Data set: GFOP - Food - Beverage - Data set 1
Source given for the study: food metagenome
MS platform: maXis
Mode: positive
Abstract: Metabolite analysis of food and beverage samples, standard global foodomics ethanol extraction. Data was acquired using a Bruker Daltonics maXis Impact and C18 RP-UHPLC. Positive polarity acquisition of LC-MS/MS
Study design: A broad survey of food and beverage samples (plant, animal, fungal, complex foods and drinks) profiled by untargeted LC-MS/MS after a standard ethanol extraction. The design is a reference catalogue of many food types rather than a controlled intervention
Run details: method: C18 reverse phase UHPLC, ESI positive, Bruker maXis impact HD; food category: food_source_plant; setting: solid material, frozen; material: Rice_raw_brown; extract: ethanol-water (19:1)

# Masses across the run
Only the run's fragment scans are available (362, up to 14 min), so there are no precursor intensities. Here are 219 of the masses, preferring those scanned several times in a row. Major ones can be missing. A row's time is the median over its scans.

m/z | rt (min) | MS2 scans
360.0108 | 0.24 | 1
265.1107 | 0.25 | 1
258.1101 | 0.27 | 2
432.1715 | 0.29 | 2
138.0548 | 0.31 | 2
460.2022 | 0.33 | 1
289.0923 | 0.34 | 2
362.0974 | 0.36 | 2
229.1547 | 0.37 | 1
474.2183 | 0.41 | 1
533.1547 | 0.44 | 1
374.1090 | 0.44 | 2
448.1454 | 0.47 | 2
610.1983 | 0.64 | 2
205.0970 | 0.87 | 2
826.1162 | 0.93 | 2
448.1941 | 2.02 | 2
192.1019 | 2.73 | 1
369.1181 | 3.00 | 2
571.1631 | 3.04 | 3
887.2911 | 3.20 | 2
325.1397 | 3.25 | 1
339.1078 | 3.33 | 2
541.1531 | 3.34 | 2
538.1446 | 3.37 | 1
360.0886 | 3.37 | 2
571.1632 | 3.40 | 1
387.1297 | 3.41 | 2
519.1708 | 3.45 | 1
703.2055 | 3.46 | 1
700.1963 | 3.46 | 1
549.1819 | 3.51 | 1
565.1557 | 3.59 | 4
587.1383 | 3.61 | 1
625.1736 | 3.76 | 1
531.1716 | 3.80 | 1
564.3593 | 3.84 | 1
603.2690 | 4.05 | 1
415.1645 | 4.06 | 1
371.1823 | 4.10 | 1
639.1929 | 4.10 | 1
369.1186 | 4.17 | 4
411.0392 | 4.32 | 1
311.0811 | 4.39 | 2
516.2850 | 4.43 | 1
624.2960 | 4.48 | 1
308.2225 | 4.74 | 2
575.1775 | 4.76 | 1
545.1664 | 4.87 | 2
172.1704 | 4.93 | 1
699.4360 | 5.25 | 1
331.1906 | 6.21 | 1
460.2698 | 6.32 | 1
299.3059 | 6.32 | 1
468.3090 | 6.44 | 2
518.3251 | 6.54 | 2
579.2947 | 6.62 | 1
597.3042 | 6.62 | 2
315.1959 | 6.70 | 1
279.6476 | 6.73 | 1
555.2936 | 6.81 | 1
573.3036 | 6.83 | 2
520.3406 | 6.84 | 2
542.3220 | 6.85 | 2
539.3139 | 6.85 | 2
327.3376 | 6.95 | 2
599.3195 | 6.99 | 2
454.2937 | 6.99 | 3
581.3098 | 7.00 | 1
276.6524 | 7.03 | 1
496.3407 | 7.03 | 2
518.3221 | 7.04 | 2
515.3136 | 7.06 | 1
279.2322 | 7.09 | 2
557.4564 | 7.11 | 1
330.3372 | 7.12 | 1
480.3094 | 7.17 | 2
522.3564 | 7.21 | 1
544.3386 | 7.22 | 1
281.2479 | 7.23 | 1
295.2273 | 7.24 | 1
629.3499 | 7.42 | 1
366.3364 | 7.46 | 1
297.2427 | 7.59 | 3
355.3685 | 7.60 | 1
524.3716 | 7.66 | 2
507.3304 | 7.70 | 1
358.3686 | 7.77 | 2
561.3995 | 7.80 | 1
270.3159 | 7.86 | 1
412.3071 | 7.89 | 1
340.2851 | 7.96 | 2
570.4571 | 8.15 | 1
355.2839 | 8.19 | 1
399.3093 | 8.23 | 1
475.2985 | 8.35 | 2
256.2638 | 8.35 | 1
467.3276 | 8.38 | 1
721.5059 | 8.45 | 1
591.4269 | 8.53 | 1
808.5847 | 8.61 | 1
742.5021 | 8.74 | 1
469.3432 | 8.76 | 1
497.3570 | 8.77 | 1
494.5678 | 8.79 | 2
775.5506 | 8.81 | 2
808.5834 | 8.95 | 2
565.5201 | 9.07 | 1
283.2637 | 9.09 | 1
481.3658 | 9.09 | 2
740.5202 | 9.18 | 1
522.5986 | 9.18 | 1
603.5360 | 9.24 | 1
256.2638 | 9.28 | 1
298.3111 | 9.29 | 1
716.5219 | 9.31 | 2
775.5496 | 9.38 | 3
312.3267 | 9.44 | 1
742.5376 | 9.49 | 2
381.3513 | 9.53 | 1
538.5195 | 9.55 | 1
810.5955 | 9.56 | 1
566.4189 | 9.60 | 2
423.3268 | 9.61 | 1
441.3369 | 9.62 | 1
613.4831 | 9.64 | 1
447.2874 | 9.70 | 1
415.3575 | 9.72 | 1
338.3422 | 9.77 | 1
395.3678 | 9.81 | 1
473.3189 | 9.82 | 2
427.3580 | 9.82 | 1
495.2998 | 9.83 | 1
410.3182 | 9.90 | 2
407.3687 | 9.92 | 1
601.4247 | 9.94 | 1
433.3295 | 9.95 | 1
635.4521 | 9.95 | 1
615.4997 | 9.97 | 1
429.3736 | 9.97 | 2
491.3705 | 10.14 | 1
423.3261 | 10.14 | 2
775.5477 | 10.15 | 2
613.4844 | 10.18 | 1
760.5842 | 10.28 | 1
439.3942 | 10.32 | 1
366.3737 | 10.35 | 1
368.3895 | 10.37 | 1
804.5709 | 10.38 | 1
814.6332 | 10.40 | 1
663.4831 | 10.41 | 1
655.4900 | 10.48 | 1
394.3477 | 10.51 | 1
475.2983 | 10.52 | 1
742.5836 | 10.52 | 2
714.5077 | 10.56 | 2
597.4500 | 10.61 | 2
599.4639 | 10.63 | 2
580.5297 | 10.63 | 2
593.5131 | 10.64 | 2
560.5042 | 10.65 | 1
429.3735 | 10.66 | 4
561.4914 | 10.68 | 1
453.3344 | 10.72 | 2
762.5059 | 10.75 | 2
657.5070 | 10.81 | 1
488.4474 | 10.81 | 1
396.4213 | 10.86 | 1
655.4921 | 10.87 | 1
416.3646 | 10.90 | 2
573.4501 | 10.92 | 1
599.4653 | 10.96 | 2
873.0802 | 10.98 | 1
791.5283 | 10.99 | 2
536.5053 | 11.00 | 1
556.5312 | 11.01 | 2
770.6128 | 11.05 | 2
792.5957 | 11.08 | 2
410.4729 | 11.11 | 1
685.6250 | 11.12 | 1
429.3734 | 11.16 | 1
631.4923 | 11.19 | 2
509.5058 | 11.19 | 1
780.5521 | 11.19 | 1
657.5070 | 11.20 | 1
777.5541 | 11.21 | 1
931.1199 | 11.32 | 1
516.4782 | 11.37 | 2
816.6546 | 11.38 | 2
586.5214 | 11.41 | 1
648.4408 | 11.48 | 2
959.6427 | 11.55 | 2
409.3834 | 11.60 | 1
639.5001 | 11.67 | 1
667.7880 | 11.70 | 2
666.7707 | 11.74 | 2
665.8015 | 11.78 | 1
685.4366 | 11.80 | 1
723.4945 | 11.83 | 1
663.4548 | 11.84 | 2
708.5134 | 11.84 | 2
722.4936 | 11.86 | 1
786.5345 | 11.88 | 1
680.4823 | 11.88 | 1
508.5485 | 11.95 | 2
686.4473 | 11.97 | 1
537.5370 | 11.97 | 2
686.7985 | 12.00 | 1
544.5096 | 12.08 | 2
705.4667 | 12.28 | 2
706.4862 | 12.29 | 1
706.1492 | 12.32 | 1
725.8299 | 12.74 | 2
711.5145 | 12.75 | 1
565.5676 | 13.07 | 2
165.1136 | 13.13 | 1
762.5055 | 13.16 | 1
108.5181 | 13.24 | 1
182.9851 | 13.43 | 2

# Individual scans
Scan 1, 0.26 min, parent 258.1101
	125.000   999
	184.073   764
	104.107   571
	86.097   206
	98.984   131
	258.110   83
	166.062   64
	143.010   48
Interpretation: Putatively Glycero-3-phosphocholine (C8H20NO6P, [M+H]+): C[N+](C)(C)CCOP(=O)([O-])OCC(O)CO Stereochemistry is not determined. (Lipids and lipid-like molecules > Glycerophospholipids).
Annotated peaks:
  258.110 C8H21NO6P+ (precursor)
  184.073 C5H15NO4P+ phosphocholine head group
  166.062 C5H13NO3P+ (C3H8O3 lost)
  125.000 C2H6O4P+ (C6H15NO2 lost)
  104.107 C5H14NO+ choline
  98.984 H4O4P+ (C8H17NO2 lost)
  86.097 C5H12N+ (C3H9O6P lost)

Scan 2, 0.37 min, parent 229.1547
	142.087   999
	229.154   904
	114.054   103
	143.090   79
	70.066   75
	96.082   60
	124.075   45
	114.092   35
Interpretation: [M]+ of C11H21N2O3; best candidate, uncertain: Tmap, CC(C(=O)N1CCCC1C(=O)[O-])[N+](C)(C)C. Estimated probability 0.69.
Chance of each structure:
  69% Tmap, CC(C(=O)N1CCCC1C(=O)[O-])[N+](C)(C)C as [M]+
  3% C[N+](C)(C)CCC(=O)N1CCCC1C(=O)O as [M]+ (in silico)
  28% other
Annotated peaks:
  229.154 C11H21N2O3+ (precursor)
  142.087 C7H12NO2+ (C4H9NO lost)
  124.075 C7H10NO+ (C4H11NO2 lost)
  114.054 C5H8NO2+ (C6H13NO lost)
  96.082 C6H10N+ (C5H11NO3 lost)

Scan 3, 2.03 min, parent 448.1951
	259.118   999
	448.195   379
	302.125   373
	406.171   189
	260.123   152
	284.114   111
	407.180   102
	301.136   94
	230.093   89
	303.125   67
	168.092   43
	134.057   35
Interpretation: [M+H]+ of C19H25N7O6; best candidate, uncertain: NC1=NC2NCC(CNc3ccc(C(=O)NC(CCC(=O)O)C(=O)O)cc3)NC2C(=O)N1. Estimated probability 0.60. Class: Carboxylic acids and derivatives.
Chance of each structure for C19H25N7O6 [M+H]+:
  60% NC1=NC2NCC(CNc3ccc(C(=O)NC(CCC(=O)O)C(=O)O)cc3)NC2C(=O)N1
  40% other
Annotated peaks:
  448.195 C19H26N7O6+ (precursor)
  407.180 C18H25N5O6+•
  302.125 C14H16N5O3+ (C5H10N2O3 lost)
  259.118 C12H19O6+ (C7H7N7 lost)
  230.093 C12H12N3O2+

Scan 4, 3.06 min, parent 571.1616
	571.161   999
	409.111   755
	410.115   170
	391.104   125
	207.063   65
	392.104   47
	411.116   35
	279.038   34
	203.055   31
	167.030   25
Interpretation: Level 2: Sibiricose A6 | C23H32O15 | [M+Na]+ | C1(CO)(OC2OC(CO)C(O)C(O)C2O)OC(CO)C(O)C1OC(=O)C=Cc1cc(OC)c(O)c(OC)c1 A positional isomer or stereoisomer could give the same spectrum. Belongs to Phenylpropanoids and polyketides > Cinnamic acids and derivatives.
Annotated peaks:
  571.161 C23H32NaO15+ (precursor)
  409.111 C17H22NaO10+ (C6H10O5 lost)
  207.063 C9H12NaO4+
  203.055 C8H11O6+

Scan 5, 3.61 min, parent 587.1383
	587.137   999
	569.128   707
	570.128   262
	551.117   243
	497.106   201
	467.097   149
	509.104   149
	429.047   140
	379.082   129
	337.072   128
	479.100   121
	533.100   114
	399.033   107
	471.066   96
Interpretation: [M+Na]+ of C26H28O14; probably Schaftoside, O=c1cc(-c2ccc(O)cc2)oc2c(C3OCC(O)C(O)C3O)c(O)c(C3OC(CO)C(O)C(O)C3O)c(O)c12 or a near isomer. Estimated probability 0.75.
Chance of each structure for C26H28O14 [M+Na]+:
  11% Schaftoside, O=c1cc(-c2ccc(O)cc2)oc2c(C3OCC(O)C(O)C3O)c(O)c(C3OC(CO)C(O)C(O)C3O)c(O)c12
  6% Apigenin 6-C-glucoside 8-C-arabinoside, O=c1cc(-c2ccc(O)cc2)oc2c(C3OC(CO)C(O)C3O)c(O)c(C3OC(CO)C(O)C(O)C3O)c(O)c12
  5% Isoschaftoside, O=c1cc(-c2ccc(O)cc2)oc2c(C3OC(CO)C(O)C(O)C3O)c(O)c(C3OCC(O)C(O)C3O)c(O)c12
  78% other
Annotated peaks:
  587.137 C26H28NaO14+ (precursor)
  569.128 C26H26NaO13+ (H2O lost)
  497.106 C23H22NaO11+ (C3H6O3 lost)
  479.100 C25H19O10+
  429.047 C20H13O11+
  399.033 C17H12NaO10+ (C9H16O4 lost)
  379.082 C21H15O7+
  337.072 C19H13O6+

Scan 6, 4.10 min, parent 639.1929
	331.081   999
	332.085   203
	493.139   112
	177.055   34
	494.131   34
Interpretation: Tentatively Tricin 7-rutinoside, COc1cc(-c2cc(=O)c3c(O)cc(OC4OC(COC5OC(C)C(O)C(O)C5O)C(O)C(O)C4O)cc3o2)cc(OC)c1O or a related isomer (C29H34O16, [M+H]+). Estimated probability 0.52. Class: Flavonoids.
Chance of each structure for C29H34O16 [M+H]+:
  34% Tricin 7-rutinoside, COc1cc(-c2cc(=O)c3c(O)cc(OC4OC(COC5OC(C)C(O)C(O)C5O)C(O)C(O)C4O)cc3o2)cc(OC)c1O
  66% other
Annotated peaks:
  331.081 C17H15O7+

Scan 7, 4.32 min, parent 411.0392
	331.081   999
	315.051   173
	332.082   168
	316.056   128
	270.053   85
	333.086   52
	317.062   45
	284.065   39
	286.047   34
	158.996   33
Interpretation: Tentatively Rhamnazin 3-O-sulfate, COc1cc(O)c2c(=O)c(OS(=O)(=O)O)c(-c3ccc(O)c(OC)c3)oc2c1 or a related isomer (C17H14O10S, [M+H]+). Estimated probability 0.51. Class: Flavonoids.
Annotated peaks:
  331.081 C17H15O7+ (SO3 lost)
  315.051 C16H11O7+ (CH4O3S lost)

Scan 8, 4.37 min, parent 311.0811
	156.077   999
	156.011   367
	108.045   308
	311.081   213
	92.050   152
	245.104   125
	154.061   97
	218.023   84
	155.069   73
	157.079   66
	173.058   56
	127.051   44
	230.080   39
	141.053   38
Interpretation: Likely Sulfadimethoxine, COc1cc(NS(=O)(=O)c2ccc(N)cc2)nc(OC)n1 (C12H14N4O4S, [M+H]+). Estimated probability 0.79. Class: Benzene and substituted derivatives.
Chance of each structure for C12H14N4O4S [M+H]+:
  79% Sulfadimethoxine, COc1cc(NS(=O)(=O)c2ccc(N)cc2)nc(OC)n1
  9% sulphamoprine, COc1cc(OC)nc(NS(=O)(=O)c2ccc(N)cc2)n1
  5% Sulfadoxine, COc1ncnc(NS(=O)(=O)c2ccc(N)cc2)c1OC
  7% other
Annotated peaks:
  311.081 C12H15N4O4S+ (precursor)
  245.104 C12H13N4O2+ (H2O2S lost)
  218.023 C6H8N3O4S+ (C6H7N lost)
  156.077 C6H10N3O2+ (C6H5NO2S lost)
  156.011 C6H6NO2S+ (C6H9N3O2 lost)
  154.061 C6H8N3O2+ (C6H7NO2S lost)
  127.051 C5H7N2O2+ (C7H8N2O2S lost)
  108.045 C6H6NO+
  92.050 C6H6N+

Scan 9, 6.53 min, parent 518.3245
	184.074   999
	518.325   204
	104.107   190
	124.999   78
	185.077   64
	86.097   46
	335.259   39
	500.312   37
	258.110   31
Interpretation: Level 3: LPC 18:3 | C26H48NO7P | [M+H]+.
Annotated peaks:
  518.325 C26H49NO7P+ (precursor)
  184.074 C5H15NO4P+
  124.999 C2H6O4P+
  104.107 C5H14NO+
  86.097 C5H12N+

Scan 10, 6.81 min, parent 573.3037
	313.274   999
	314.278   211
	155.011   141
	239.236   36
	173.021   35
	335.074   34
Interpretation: Probably LPI 16:0, C25H49O12P, as [M+H]+. Estimated probability 0.90.
Annotated peaks:
  313.274 C19H37O3+
  155.011 C3H8O5P+

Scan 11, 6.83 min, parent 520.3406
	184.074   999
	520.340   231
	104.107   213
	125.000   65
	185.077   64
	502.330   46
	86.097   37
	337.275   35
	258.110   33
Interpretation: LPC 18:2, C26H50NO7P, [M+H]+; lysophosphatidylcholine by its class-specific fragments.
Annotated peaks:
  520.340 C26H51NO7P+ (precursor)
  502.330 C26H49NO6P+ (H2O lost)
  184.074 C5H15NO4P+
  125.000 C2H6O4P+
  104.107 C5H14NO+

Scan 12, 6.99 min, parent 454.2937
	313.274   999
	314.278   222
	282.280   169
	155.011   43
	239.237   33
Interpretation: Fragments are those of a lysophosphatidylethanolamine. Mass fits LPE 16:0, C21H44NO7P, as [M+H]+.
Annotated peaks:
  313.274 C19H37O3+ (C2H8NO4P lost)
  282.280 C18H36NO+ (C3H9O6P lost)
  155.011 C3H8O5P+

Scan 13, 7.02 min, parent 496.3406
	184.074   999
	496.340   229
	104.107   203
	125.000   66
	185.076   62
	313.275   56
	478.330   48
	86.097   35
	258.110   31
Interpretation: Lipid: LPC 16:0 (C24H50NO7P, [M+H]+). The spectrum gives chain length, not branching or attachment site.
Annotated peaks:
  496.340 C24H51NO7P+ (precursor)
  478.330 C24H49NO6P+ (H2O lost)
  313.275 C19H37O3+ (C5H14NO4P lost)
  184.074 C5H15NO4P+
  125.000 C2H6O4P+
  104.107 C5H14NO+

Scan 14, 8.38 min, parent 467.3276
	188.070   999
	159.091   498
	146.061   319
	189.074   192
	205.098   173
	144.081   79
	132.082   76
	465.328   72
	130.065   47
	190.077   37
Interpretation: FA 18:2 amide of tryptophan, C29H42N2O3, [M+H]+ (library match). Class: N-acyl amide.
Annotated peaks:
  205.098 C11H13N2O2+
  188.070 C11H10NO2+
  159.091 C10H11N2+
  146.061 C9H8NO+
  144.081 C10H10N+
  130.065 C9H8N+

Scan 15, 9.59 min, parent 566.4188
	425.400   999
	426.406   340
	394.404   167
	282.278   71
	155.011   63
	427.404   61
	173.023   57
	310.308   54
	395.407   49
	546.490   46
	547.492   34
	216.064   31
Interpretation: Fragments are those of a lysophosphatidylethanolamine. Mass fits LPE 24:0, C29H60NO7P, as [M+H]+. Branching and the place of the chain on the backbone are not determined.
Annotated peaks:
  425.400 C27H53O3+ (C2H8NO4P lost)
  394.404 C26H52NO+ (C3H9O6P lost)
  282.278 C18H36NO+
  155.011 C3H8O5P+

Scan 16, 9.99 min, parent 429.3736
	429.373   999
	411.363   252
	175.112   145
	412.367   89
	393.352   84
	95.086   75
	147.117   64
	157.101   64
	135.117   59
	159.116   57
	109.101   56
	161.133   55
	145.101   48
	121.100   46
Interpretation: Tentatively CCC(CCC(C)C1CCC2C3C(=O)C=C4CC(O)CCC4(C)C3CCC12C)C(C)C or a related isomer (C29H48O2, [M+H]+). Estimated probability 0.51. Class: Steroids and steroid derivatives.
Chance of each structure for C29H48O2 [M+H]+:
  35% CCC(CCC(C)C1CCC2C3C(=O)C=C4CC(O)CCC4(C)C3CCC12C)C(C)C
  7% CCC(CCC(C)C1CCC2C3C(C=O)=C4CC(O)CCC4(C)C3CCC12C)C(C)C
  5% Stigmastane-3,6-dione, CCC(CCC(C)C1CCC2C3CC(=O)C4CC(=O)CCC4(C)C3CCC12C)C(C)C
  53% other
Annotated peaks:
  429.373 C29H49O2+ (precursor)
  411.363 C29H47O+ (H2O lost)
  393.352 C29H45+ (2 H2O lost)
  175.112 C12H15O+
  161.133 C12H17+
  159.116 C12H15+
  157.101 C12H13+
  147.117 C11H15+
  145.101 C11H13+
  135.117 C10H15+
  109.101 C8H13+
  95.086 C7H11+

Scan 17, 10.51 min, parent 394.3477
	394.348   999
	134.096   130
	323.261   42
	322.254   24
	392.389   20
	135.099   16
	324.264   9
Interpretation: Likely DODPA, CC(C)(C)CC(C)(C)c1ccc(Nc2ccc(C(C)(C)CC(C)(C)C)cc2)cc1 (C28H43N, [M+H]+). Estimated probability 0.71. Class: Benzene and substituted derivatives.
Chance of each structure for C28H43N [M+H]+:
  71% DODPA, CC(C)(C)CC(C)(C)c1ccc(Nc2ccc(C(C)(C)CC(C)(C)C)cc2)cc1
  12% CCCCCC(C)(C)c1ccc(Nc2ccc(C(C)(C)CCCCC)cc2)cc1
  4% CCC(C)(C)C(C)(C)c1ccc(Nc2ccc(C(C)(C)C(C)(C)CC)cc2)cc1
  13% other
Annotated peaks:
  394.348 C28H44N+ (precursor)
  323.261 C23H33N+•
  322.254 C23H32N+ (C5H12 lost)
  134.096 C9H12N+

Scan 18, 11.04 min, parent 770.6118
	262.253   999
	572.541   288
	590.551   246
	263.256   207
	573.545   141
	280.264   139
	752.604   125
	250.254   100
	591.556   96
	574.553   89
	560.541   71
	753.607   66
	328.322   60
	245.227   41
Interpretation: [M+H]+ of HexCer 38:2;O3, C44H83NO9. Estimated probability 0.99.
Annotated peaks:
  752.604 C44H82NO8+ (H2O lost)
  590.551 C38H72NO3+ (C6H12O6 lost)
  572.541 C38H70NO2+ (C6H14O7 lost)
  560.541 C37H70NO2+
  328.322 C20H42NO2+
  280.264 C18H34NO+
  262.253 C18H32N+
  250.254 C17H32N+
  245.227 C18H29+

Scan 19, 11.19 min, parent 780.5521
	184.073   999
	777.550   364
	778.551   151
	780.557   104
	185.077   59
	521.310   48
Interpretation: Lipid: PC 36:5 (C44H78NO8P, [M+H]+). Sum composition; the individual chains are not resolved.
Annotated peaks:
  184.073 C5H15NO4P+

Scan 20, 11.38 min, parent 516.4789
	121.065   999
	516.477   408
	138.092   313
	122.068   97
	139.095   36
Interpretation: Level 2: C34H61NO2 | [M+H]+ | CCCCCCCCCCCCCCCCCCCCCCCCCC(=O)NCCc1ccc(O)cc1 The spectrum does not place double bonds or branches. Compound class: Benzenoids > Phenols.
Annotated peaks:
  516.477 C34H62NO2+ (precursor)
  138.092 C8H12NO+
  121.065 C8H9O+

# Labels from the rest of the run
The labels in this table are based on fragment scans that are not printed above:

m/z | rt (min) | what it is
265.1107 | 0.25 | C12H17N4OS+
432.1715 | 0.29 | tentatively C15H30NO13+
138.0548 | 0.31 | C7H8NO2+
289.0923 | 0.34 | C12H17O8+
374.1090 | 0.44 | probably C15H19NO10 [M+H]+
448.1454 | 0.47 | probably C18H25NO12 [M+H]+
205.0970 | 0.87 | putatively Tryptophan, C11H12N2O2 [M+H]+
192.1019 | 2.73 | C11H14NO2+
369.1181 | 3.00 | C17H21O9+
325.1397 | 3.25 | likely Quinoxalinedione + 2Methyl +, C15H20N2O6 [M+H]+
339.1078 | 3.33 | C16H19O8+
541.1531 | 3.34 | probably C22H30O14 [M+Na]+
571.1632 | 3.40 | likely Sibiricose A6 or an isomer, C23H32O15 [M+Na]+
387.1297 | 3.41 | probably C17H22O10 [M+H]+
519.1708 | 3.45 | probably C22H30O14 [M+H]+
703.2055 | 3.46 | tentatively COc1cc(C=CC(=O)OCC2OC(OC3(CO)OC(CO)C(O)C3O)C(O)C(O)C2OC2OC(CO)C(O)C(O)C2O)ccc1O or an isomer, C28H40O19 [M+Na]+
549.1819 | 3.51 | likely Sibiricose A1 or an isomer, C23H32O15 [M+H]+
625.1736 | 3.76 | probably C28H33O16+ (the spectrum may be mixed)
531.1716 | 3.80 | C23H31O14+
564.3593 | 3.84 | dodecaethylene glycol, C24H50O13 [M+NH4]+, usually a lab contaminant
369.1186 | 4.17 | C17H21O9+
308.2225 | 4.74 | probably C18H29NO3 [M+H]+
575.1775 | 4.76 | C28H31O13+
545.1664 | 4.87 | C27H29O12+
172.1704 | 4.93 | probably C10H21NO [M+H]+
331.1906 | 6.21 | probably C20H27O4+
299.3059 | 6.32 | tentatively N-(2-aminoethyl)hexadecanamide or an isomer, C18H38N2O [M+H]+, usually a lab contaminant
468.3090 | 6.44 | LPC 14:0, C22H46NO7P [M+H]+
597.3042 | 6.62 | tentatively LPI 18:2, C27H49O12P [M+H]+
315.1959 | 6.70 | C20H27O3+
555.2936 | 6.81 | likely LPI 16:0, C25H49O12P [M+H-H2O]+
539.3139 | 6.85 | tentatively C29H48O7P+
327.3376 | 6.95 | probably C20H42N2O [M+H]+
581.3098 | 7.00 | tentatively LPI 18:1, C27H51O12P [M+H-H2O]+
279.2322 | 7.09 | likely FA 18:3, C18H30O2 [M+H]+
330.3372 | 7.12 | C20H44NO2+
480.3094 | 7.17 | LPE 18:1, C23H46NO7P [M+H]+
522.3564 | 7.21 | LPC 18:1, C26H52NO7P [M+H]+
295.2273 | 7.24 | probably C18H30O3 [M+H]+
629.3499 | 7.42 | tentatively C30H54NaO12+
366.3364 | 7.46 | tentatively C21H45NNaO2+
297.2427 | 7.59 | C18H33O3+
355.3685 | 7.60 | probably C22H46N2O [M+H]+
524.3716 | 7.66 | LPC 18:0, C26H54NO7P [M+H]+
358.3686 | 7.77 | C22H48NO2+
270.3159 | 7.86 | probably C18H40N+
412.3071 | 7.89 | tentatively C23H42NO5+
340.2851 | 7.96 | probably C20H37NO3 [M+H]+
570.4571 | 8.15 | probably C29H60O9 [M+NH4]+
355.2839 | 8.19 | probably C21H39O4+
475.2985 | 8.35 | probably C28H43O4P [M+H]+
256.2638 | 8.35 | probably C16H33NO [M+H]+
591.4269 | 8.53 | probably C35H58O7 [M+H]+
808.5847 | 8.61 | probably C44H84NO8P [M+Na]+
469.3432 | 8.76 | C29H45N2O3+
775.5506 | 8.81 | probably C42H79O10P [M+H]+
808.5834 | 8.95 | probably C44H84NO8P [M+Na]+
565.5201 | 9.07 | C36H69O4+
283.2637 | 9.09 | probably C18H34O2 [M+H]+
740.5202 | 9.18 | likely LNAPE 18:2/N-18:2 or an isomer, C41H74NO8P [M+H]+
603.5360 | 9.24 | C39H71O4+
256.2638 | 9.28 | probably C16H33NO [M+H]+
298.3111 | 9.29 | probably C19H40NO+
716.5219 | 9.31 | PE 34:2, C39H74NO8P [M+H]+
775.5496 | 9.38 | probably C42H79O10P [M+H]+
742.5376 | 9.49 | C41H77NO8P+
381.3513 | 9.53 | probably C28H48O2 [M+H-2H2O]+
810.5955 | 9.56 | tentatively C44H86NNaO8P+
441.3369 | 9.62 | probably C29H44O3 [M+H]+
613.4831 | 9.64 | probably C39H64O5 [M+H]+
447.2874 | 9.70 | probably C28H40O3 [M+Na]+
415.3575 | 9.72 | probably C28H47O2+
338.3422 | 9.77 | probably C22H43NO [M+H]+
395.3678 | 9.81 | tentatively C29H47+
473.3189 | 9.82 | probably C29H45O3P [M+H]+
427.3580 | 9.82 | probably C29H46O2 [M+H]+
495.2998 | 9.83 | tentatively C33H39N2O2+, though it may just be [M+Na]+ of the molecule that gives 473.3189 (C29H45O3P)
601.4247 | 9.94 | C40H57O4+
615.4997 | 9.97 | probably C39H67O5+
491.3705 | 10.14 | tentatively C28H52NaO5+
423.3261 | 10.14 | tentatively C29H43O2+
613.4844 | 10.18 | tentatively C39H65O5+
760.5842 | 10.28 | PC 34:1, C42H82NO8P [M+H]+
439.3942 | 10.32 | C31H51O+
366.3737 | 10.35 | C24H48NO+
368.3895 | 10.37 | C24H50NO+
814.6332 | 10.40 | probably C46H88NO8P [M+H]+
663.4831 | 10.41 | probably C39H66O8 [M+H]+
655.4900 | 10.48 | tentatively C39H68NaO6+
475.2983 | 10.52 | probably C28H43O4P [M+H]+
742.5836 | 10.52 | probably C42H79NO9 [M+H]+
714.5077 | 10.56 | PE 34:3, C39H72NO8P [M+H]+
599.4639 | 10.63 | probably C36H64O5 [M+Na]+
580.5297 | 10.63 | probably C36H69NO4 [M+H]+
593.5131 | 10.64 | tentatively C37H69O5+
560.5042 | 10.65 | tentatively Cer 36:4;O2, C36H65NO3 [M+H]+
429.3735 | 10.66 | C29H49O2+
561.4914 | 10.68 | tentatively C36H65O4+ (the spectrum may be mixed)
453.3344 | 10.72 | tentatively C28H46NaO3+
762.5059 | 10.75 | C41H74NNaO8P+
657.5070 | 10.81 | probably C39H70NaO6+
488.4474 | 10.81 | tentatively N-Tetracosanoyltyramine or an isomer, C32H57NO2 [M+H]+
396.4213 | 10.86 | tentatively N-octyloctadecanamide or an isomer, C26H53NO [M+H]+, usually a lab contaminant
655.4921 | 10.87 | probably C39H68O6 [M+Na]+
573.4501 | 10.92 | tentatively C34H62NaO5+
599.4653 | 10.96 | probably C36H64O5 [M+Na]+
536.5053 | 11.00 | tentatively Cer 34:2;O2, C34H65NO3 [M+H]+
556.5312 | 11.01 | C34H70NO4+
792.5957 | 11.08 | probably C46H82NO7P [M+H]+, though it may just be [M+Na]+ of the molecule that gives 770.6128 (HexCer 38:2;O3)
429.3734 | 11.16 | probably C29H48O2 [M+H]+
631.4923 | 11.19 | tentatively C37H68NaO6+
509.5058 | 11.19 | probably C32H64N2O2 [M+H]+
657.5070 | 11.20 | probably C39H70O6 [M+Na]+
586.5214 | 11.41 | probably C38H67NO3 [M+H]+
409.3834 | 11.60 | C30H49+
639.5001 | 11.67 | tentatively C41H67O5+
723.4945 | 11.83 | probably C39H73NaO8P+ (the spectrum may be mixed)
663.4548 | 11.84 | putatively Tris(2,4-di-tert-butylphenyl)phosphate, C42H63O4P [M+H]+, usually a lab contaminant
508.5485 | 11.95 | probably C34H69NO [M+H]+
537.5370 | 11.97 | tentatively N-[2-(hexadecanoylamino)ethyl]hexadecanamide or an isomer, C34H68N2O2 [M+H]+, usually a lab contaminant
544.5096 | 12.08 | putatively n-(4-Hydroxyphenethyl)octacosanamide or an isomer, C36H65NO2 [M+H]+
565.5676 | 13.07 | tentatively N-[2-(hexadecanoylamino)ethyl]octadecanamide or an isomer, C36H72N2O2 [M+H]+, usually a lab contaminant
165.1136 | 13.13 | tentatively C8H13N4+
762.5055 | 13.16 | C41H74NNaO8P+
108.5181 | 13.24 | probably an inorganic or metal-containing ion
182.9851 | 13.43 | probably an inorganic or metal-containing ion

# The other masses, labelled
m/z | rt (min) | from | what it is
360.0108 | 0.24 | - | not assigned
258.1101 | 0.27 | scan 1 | putatively Glycero-3-phosphocholine, C8H20NO6P [M+H]+
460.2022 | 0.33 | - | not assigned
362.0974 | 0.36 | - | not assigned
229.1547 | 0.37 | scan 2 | tentatively Tmap, C11H21N2O3 [M]+
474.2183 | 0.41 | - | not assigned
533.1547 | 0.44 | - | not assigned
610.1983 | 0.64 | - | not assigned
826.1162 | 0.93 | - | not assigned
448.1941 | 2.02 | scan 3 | tentatively NC1=NC2NCC(CNc3ccc(C(=O)NC(CCC(=O)O)C(=O)O)cc3)NC2C(=O)N1, C19H25N7O6 [M+H]+
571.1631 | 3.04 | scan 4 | putatively Sibiricose A6 or an isomer, C23H32O15 [M+Na]+
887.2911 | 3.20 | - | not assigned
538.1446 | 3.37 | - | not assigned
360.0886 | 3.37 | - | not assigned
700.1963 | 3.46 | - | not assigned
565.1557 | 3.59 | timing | probably [M+H]+ of the molecule that gives 587.1383 (likely Schaftoside or an isomer)
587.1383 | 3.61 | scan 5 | likely Schaftoside or an isomer, C26H28O14 [M+Na]+
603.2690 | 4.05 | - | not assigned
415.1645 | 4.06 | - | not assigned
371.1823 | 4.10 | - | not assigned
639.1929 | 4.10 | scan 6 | tentatively Tricin 7-rutinoside or an isomer, C29H34O16 [M+H]+
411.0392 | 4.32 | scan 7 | tentatively Rhamnazin 3-O-sulfate or an isomer, C17H14O10S [M+H]+
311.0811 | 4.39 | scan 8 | likely Sulfadimethoxine, C12H14N4O4S [M+H]+, often an added standard
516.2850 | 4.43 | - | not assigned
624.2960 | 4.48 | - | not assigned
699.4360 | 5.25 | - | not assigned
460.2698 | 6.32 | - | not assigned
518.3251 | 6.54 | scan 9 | LPC 18:3, C26H48NO7P [M+H]+
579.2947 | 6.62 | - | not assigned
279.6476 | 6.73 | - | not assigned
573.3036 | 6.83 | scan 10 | likely LPI 16:0, C25H49O12P [M+H]+
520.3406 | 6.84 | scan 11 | LPC 18:2, C26H50NO7P [M+H]+
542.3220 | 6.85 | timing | probably [M+Na]+ of the molecule that gives 520.3406 (LPC 18:2)
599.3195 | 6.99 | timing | probably [M+H]+ of the molecule that gives 581.3098 (tentatively LPI 18:1)
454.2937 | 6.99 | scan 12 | LPE 16:0, C21H44NO7P [M+H]+
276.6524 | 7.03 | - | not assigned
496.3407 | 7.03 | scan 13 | LPC 16:0, C24H50NO7P [M+H]+
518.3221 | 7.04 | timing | probably [M+Na]+ of the molecule that gives 496.3407 (LPC 16:0)
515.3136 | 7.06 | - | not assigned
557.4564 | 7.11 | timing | probably [2M+H]+ of the molecule that gives 279.2322 (likely FA 18:3)
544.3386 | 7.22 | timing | probably [M+Na]+ of the molecule that gives 522.3564 (LPC 18:1)
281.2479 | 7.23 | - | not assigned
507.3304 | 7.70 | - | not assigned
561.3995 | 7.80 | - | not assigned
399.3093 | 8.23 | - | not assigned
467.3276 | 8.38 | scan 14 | putatively FA 18:2 amide of tryptophan, C29H42N2O3 [M+H]+
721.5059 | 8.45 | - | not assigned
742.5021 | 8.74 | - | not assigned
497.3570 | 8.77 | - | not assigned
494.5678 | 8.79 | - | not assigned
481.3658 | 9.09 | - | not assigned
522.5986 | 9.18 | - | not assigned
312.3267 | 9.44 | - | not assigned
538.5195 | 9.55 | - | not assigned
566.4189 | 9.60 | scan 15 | LPE 24:0, C29H60NO7P [M+H]+
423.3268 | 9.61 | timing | probably [M+H-H2O]+ of the molecule that gives 441.3369 (C29H44O3)
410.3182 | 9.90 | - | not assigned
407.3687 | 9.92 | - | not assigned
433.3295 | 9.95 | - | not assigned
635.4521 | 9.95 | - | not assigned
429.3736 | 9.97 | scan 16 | tentatively CCC(CCC(C)C1CCC2C3C(=O)C=C4CC(O)CCC4(C)C3CCC12C)C(C)C or an isomer, C29H48O2 [M+H]+
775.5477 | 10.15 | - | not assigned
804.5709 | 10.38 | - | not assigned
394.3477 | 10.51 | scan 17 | likely DODPA, C28H43N [M+H]+, usually a lab contaminant
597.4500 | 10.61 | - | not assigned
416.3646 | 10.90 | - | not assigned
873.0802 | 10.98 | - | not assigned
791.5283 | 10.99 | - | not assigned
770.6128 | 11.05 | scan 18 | HexCer 38:2;O3, C44H83NO9 [M+H]+
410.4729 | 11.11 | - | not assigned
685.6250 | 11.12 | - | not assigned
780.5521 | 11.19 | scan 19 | PC 36:5, C44H78NO8P [M+H]+
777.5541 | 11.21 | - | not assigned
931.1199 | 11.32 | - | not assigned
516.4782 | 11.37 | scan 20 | putatively CCCCCCCCCCCCCCCCCCCCCCCCCC(=O)NCCc1ccc(O)cc1 or an isomer, C34H61NO2 [M+H]+
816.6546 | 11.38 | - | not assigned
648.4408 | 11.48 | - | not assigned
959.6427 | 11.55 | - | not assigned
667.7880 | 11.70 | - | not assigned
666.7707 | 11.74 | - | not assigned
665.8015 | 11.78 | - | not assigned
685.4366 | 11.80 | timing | probably [M+Na]+ of the molecule that gives 663.4548 (putatively Tris(2,4-di-tert-butylphenyl)phosphate), usually a lab contaminant
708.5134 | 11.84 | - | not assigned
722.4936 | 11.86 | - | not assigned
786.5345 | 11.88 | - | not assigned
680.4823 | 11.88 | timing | probably [M+NH4]+ of the molecule that gives 663.4548 (putatively Tris(2,4-di-tert-butylphenyl)phosphate), usually a lab contaminant
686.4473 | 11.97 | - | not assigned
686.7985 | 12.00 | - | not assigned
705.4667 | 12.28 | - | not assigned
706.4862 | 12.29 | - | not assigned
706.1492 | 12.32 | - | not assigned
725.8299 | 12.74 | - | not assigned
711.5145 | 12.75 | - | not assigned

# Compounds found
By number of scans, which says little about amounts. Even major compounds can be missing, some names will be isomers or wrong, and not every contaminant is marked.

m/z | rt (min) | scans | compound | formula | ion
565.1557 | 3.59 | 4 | likely Schaftoside or an isomer | C26H28O14 | probably [M+H]+
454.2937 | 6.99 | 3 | LPE 16:0 | C21H44NO7P | [M+H]+
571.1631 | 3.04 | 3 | putatively Sibiricose A6 or an isomer | C23H32O15 | [M+Na]+
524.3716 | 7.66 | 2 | LPC 18:0 | C26H54NO7P | [M+H]+
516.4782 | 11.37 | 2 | putatively CCCCCCCCCCCCCCCCCCCCCCCCCC(=O)NCCc1ccc(O)cc1 or an isomer | C34H61NO2 | [M+H]+
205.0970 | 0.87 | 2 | putatively Tryptophan | C11H12N2O2 | [M+H]+
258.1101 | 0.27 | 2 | putatively Glycero-3-phosphocholine | C8H20NO6P | [M+H]+
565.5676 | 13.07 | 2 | tentatively N-[2-(hexadecanoylamino)ethyl]octadecanamide or an isomer, usually a lab contaminant | C36H72N2O2 | [M+H]+
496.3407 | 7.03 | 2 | LPC 16:0 | C24H50NO7P | [M+H]+
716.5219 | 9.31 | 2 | PE 34:2 | C39H74NO8P | [M+H]+
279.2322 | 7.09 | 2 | likely FA 18:3 | C18H30O2 | [M+H]+
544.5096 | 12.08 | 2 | putatively n-(4-Hydroxyphenethyl)octacosanamide or an isomer | C36H65NO2 | [M+H]+
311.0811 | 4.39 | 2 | likely Sulfadimethoxine, often an added standard | C12H14N4O4S | [M+H]+
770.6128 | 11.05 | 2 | HexCer 38:2;O3 | C44H83NO9 | [M+H]+
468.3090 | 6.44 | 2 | LPC 14:0 | C22H46NO7P | [M+H]+
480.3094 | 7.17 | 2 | LPE 18:1 | C23H46NO7P | [M+H]+
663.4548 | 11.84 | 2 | putatively Tris(2,4-di-tert-butylphenyl)phosphate, usually a lab contaminant | C42H63O4P | [M+H]+
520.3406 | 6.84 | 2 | LPC 18:2 | C26H50NO7P | [M+H]+
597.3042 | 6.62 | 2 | tentatively LPI 18:2 | C27H49O12P | [M+H]+
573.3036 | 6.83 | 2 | likely LPI 16:0 | C25H49O12P | [M+H]+
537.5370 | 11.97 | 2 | tentatively N-[2-(hexadecanoylamino)ethyl]hexadecanamide or an isomer, usually a lab contaminant | C34H68N2O2 | [M+H]+
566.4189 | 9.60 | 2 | LPE 24:0 | C29H60NO7P | [M+H]+
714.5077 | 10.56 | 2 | PE 34:3 | C39H72NO8P | [M+H]+
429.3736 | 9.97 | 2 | tentatively CCC(CCC(C)C1CCC2C3C(=O)C=C4CC(O)CCC4(C)C3CCC12C)C(C)C or an isomer | C29H48O2 | [M+H]+
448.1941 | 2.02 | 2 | tentatively NC1=NC2NCC(CNc3ccc(C(=O)NC(CCC(=O)O)C(=O)O)cc3)NC2C(=O)N1 | C19H25N7O6 | [M+H]+
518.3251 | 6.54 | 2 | LPC 18:3 | C26H48NO7P | [M+H]+
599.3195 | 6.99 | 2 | tentatively LPI 18:1 | C27H51O12P | probably [M+H]+
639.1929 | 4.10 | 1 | tentatively Tricin 7-rutinoside or an isomer | C29H34O16 | [M+H]+
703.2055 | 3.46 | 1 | tentatively COc1cc(C=CC(=O)OCC2OC(OC3(CO)OC(CO)C(O)C3O)C(O)C(O)C2OC2OC(CO)C(O)C(O)C2O)ccc1O or an isomer | C28H40O19 | [M+Na]+
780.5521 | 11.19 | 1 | PC 36:5 | C44H78NO8P | [M+H]+
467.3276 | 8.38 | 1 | putatively FA 18:2 amide of tryptophan | C29H42N2O3 | [M+H]+
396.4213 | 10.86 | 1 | tentatively N-octyloctadecanamide or an isomer, usually a lab contaminant | C26H53NO | [M+H]+
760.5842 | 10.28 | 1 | PC 34:1 | C42H82NO8P | [M+H]+
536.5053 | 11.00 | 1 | tentatively Cer 34:2;O2 | C34H65NO3 | [M+H]+
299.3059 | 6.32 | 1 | tentatively N-(2-aminoethyl)hexadecanamide or an isomer, usually a lab contaminant | C18H38N2O | [M+H]+
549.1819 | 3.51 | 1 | likely Sibiricose A1 or an isomer | C23H32O15 | [M+H]+
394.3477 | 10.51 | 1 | likely DODPA, usually a lab contaminant | C28H43N | [M+H]+
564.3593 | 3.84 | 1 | dodecaethylene glycol, usually a lab contaminant | C24H50O13 | [M+NH4]+
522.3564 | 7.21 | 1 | LPC 18:1 | C26H52NO7P | [M+H]+
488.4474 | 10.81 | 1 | tentatively N-Tetracosanoyltyramine or an isomer | C32H57NO2 | [M+H]+
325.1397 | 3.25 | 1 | likely Quinoxalinedione + 2Methyl + | C15H20N2O6 | [M+H]+
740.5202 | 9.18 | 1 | likely LNAPE 18:2/N-18:2 or an isomer | C41H74NO8P | [M+H]+
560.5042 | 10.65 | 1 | tentatively Cer 36:4;O2 | C36H65NO3 | [M+H]+
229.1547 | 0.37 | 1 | tentatively Tmap | C11H21N2O3 | [M]+
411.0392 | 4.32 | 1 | tentatively Rhamnazin 3-O-sulfate or an isomer | C17H14O10S | [M+H]+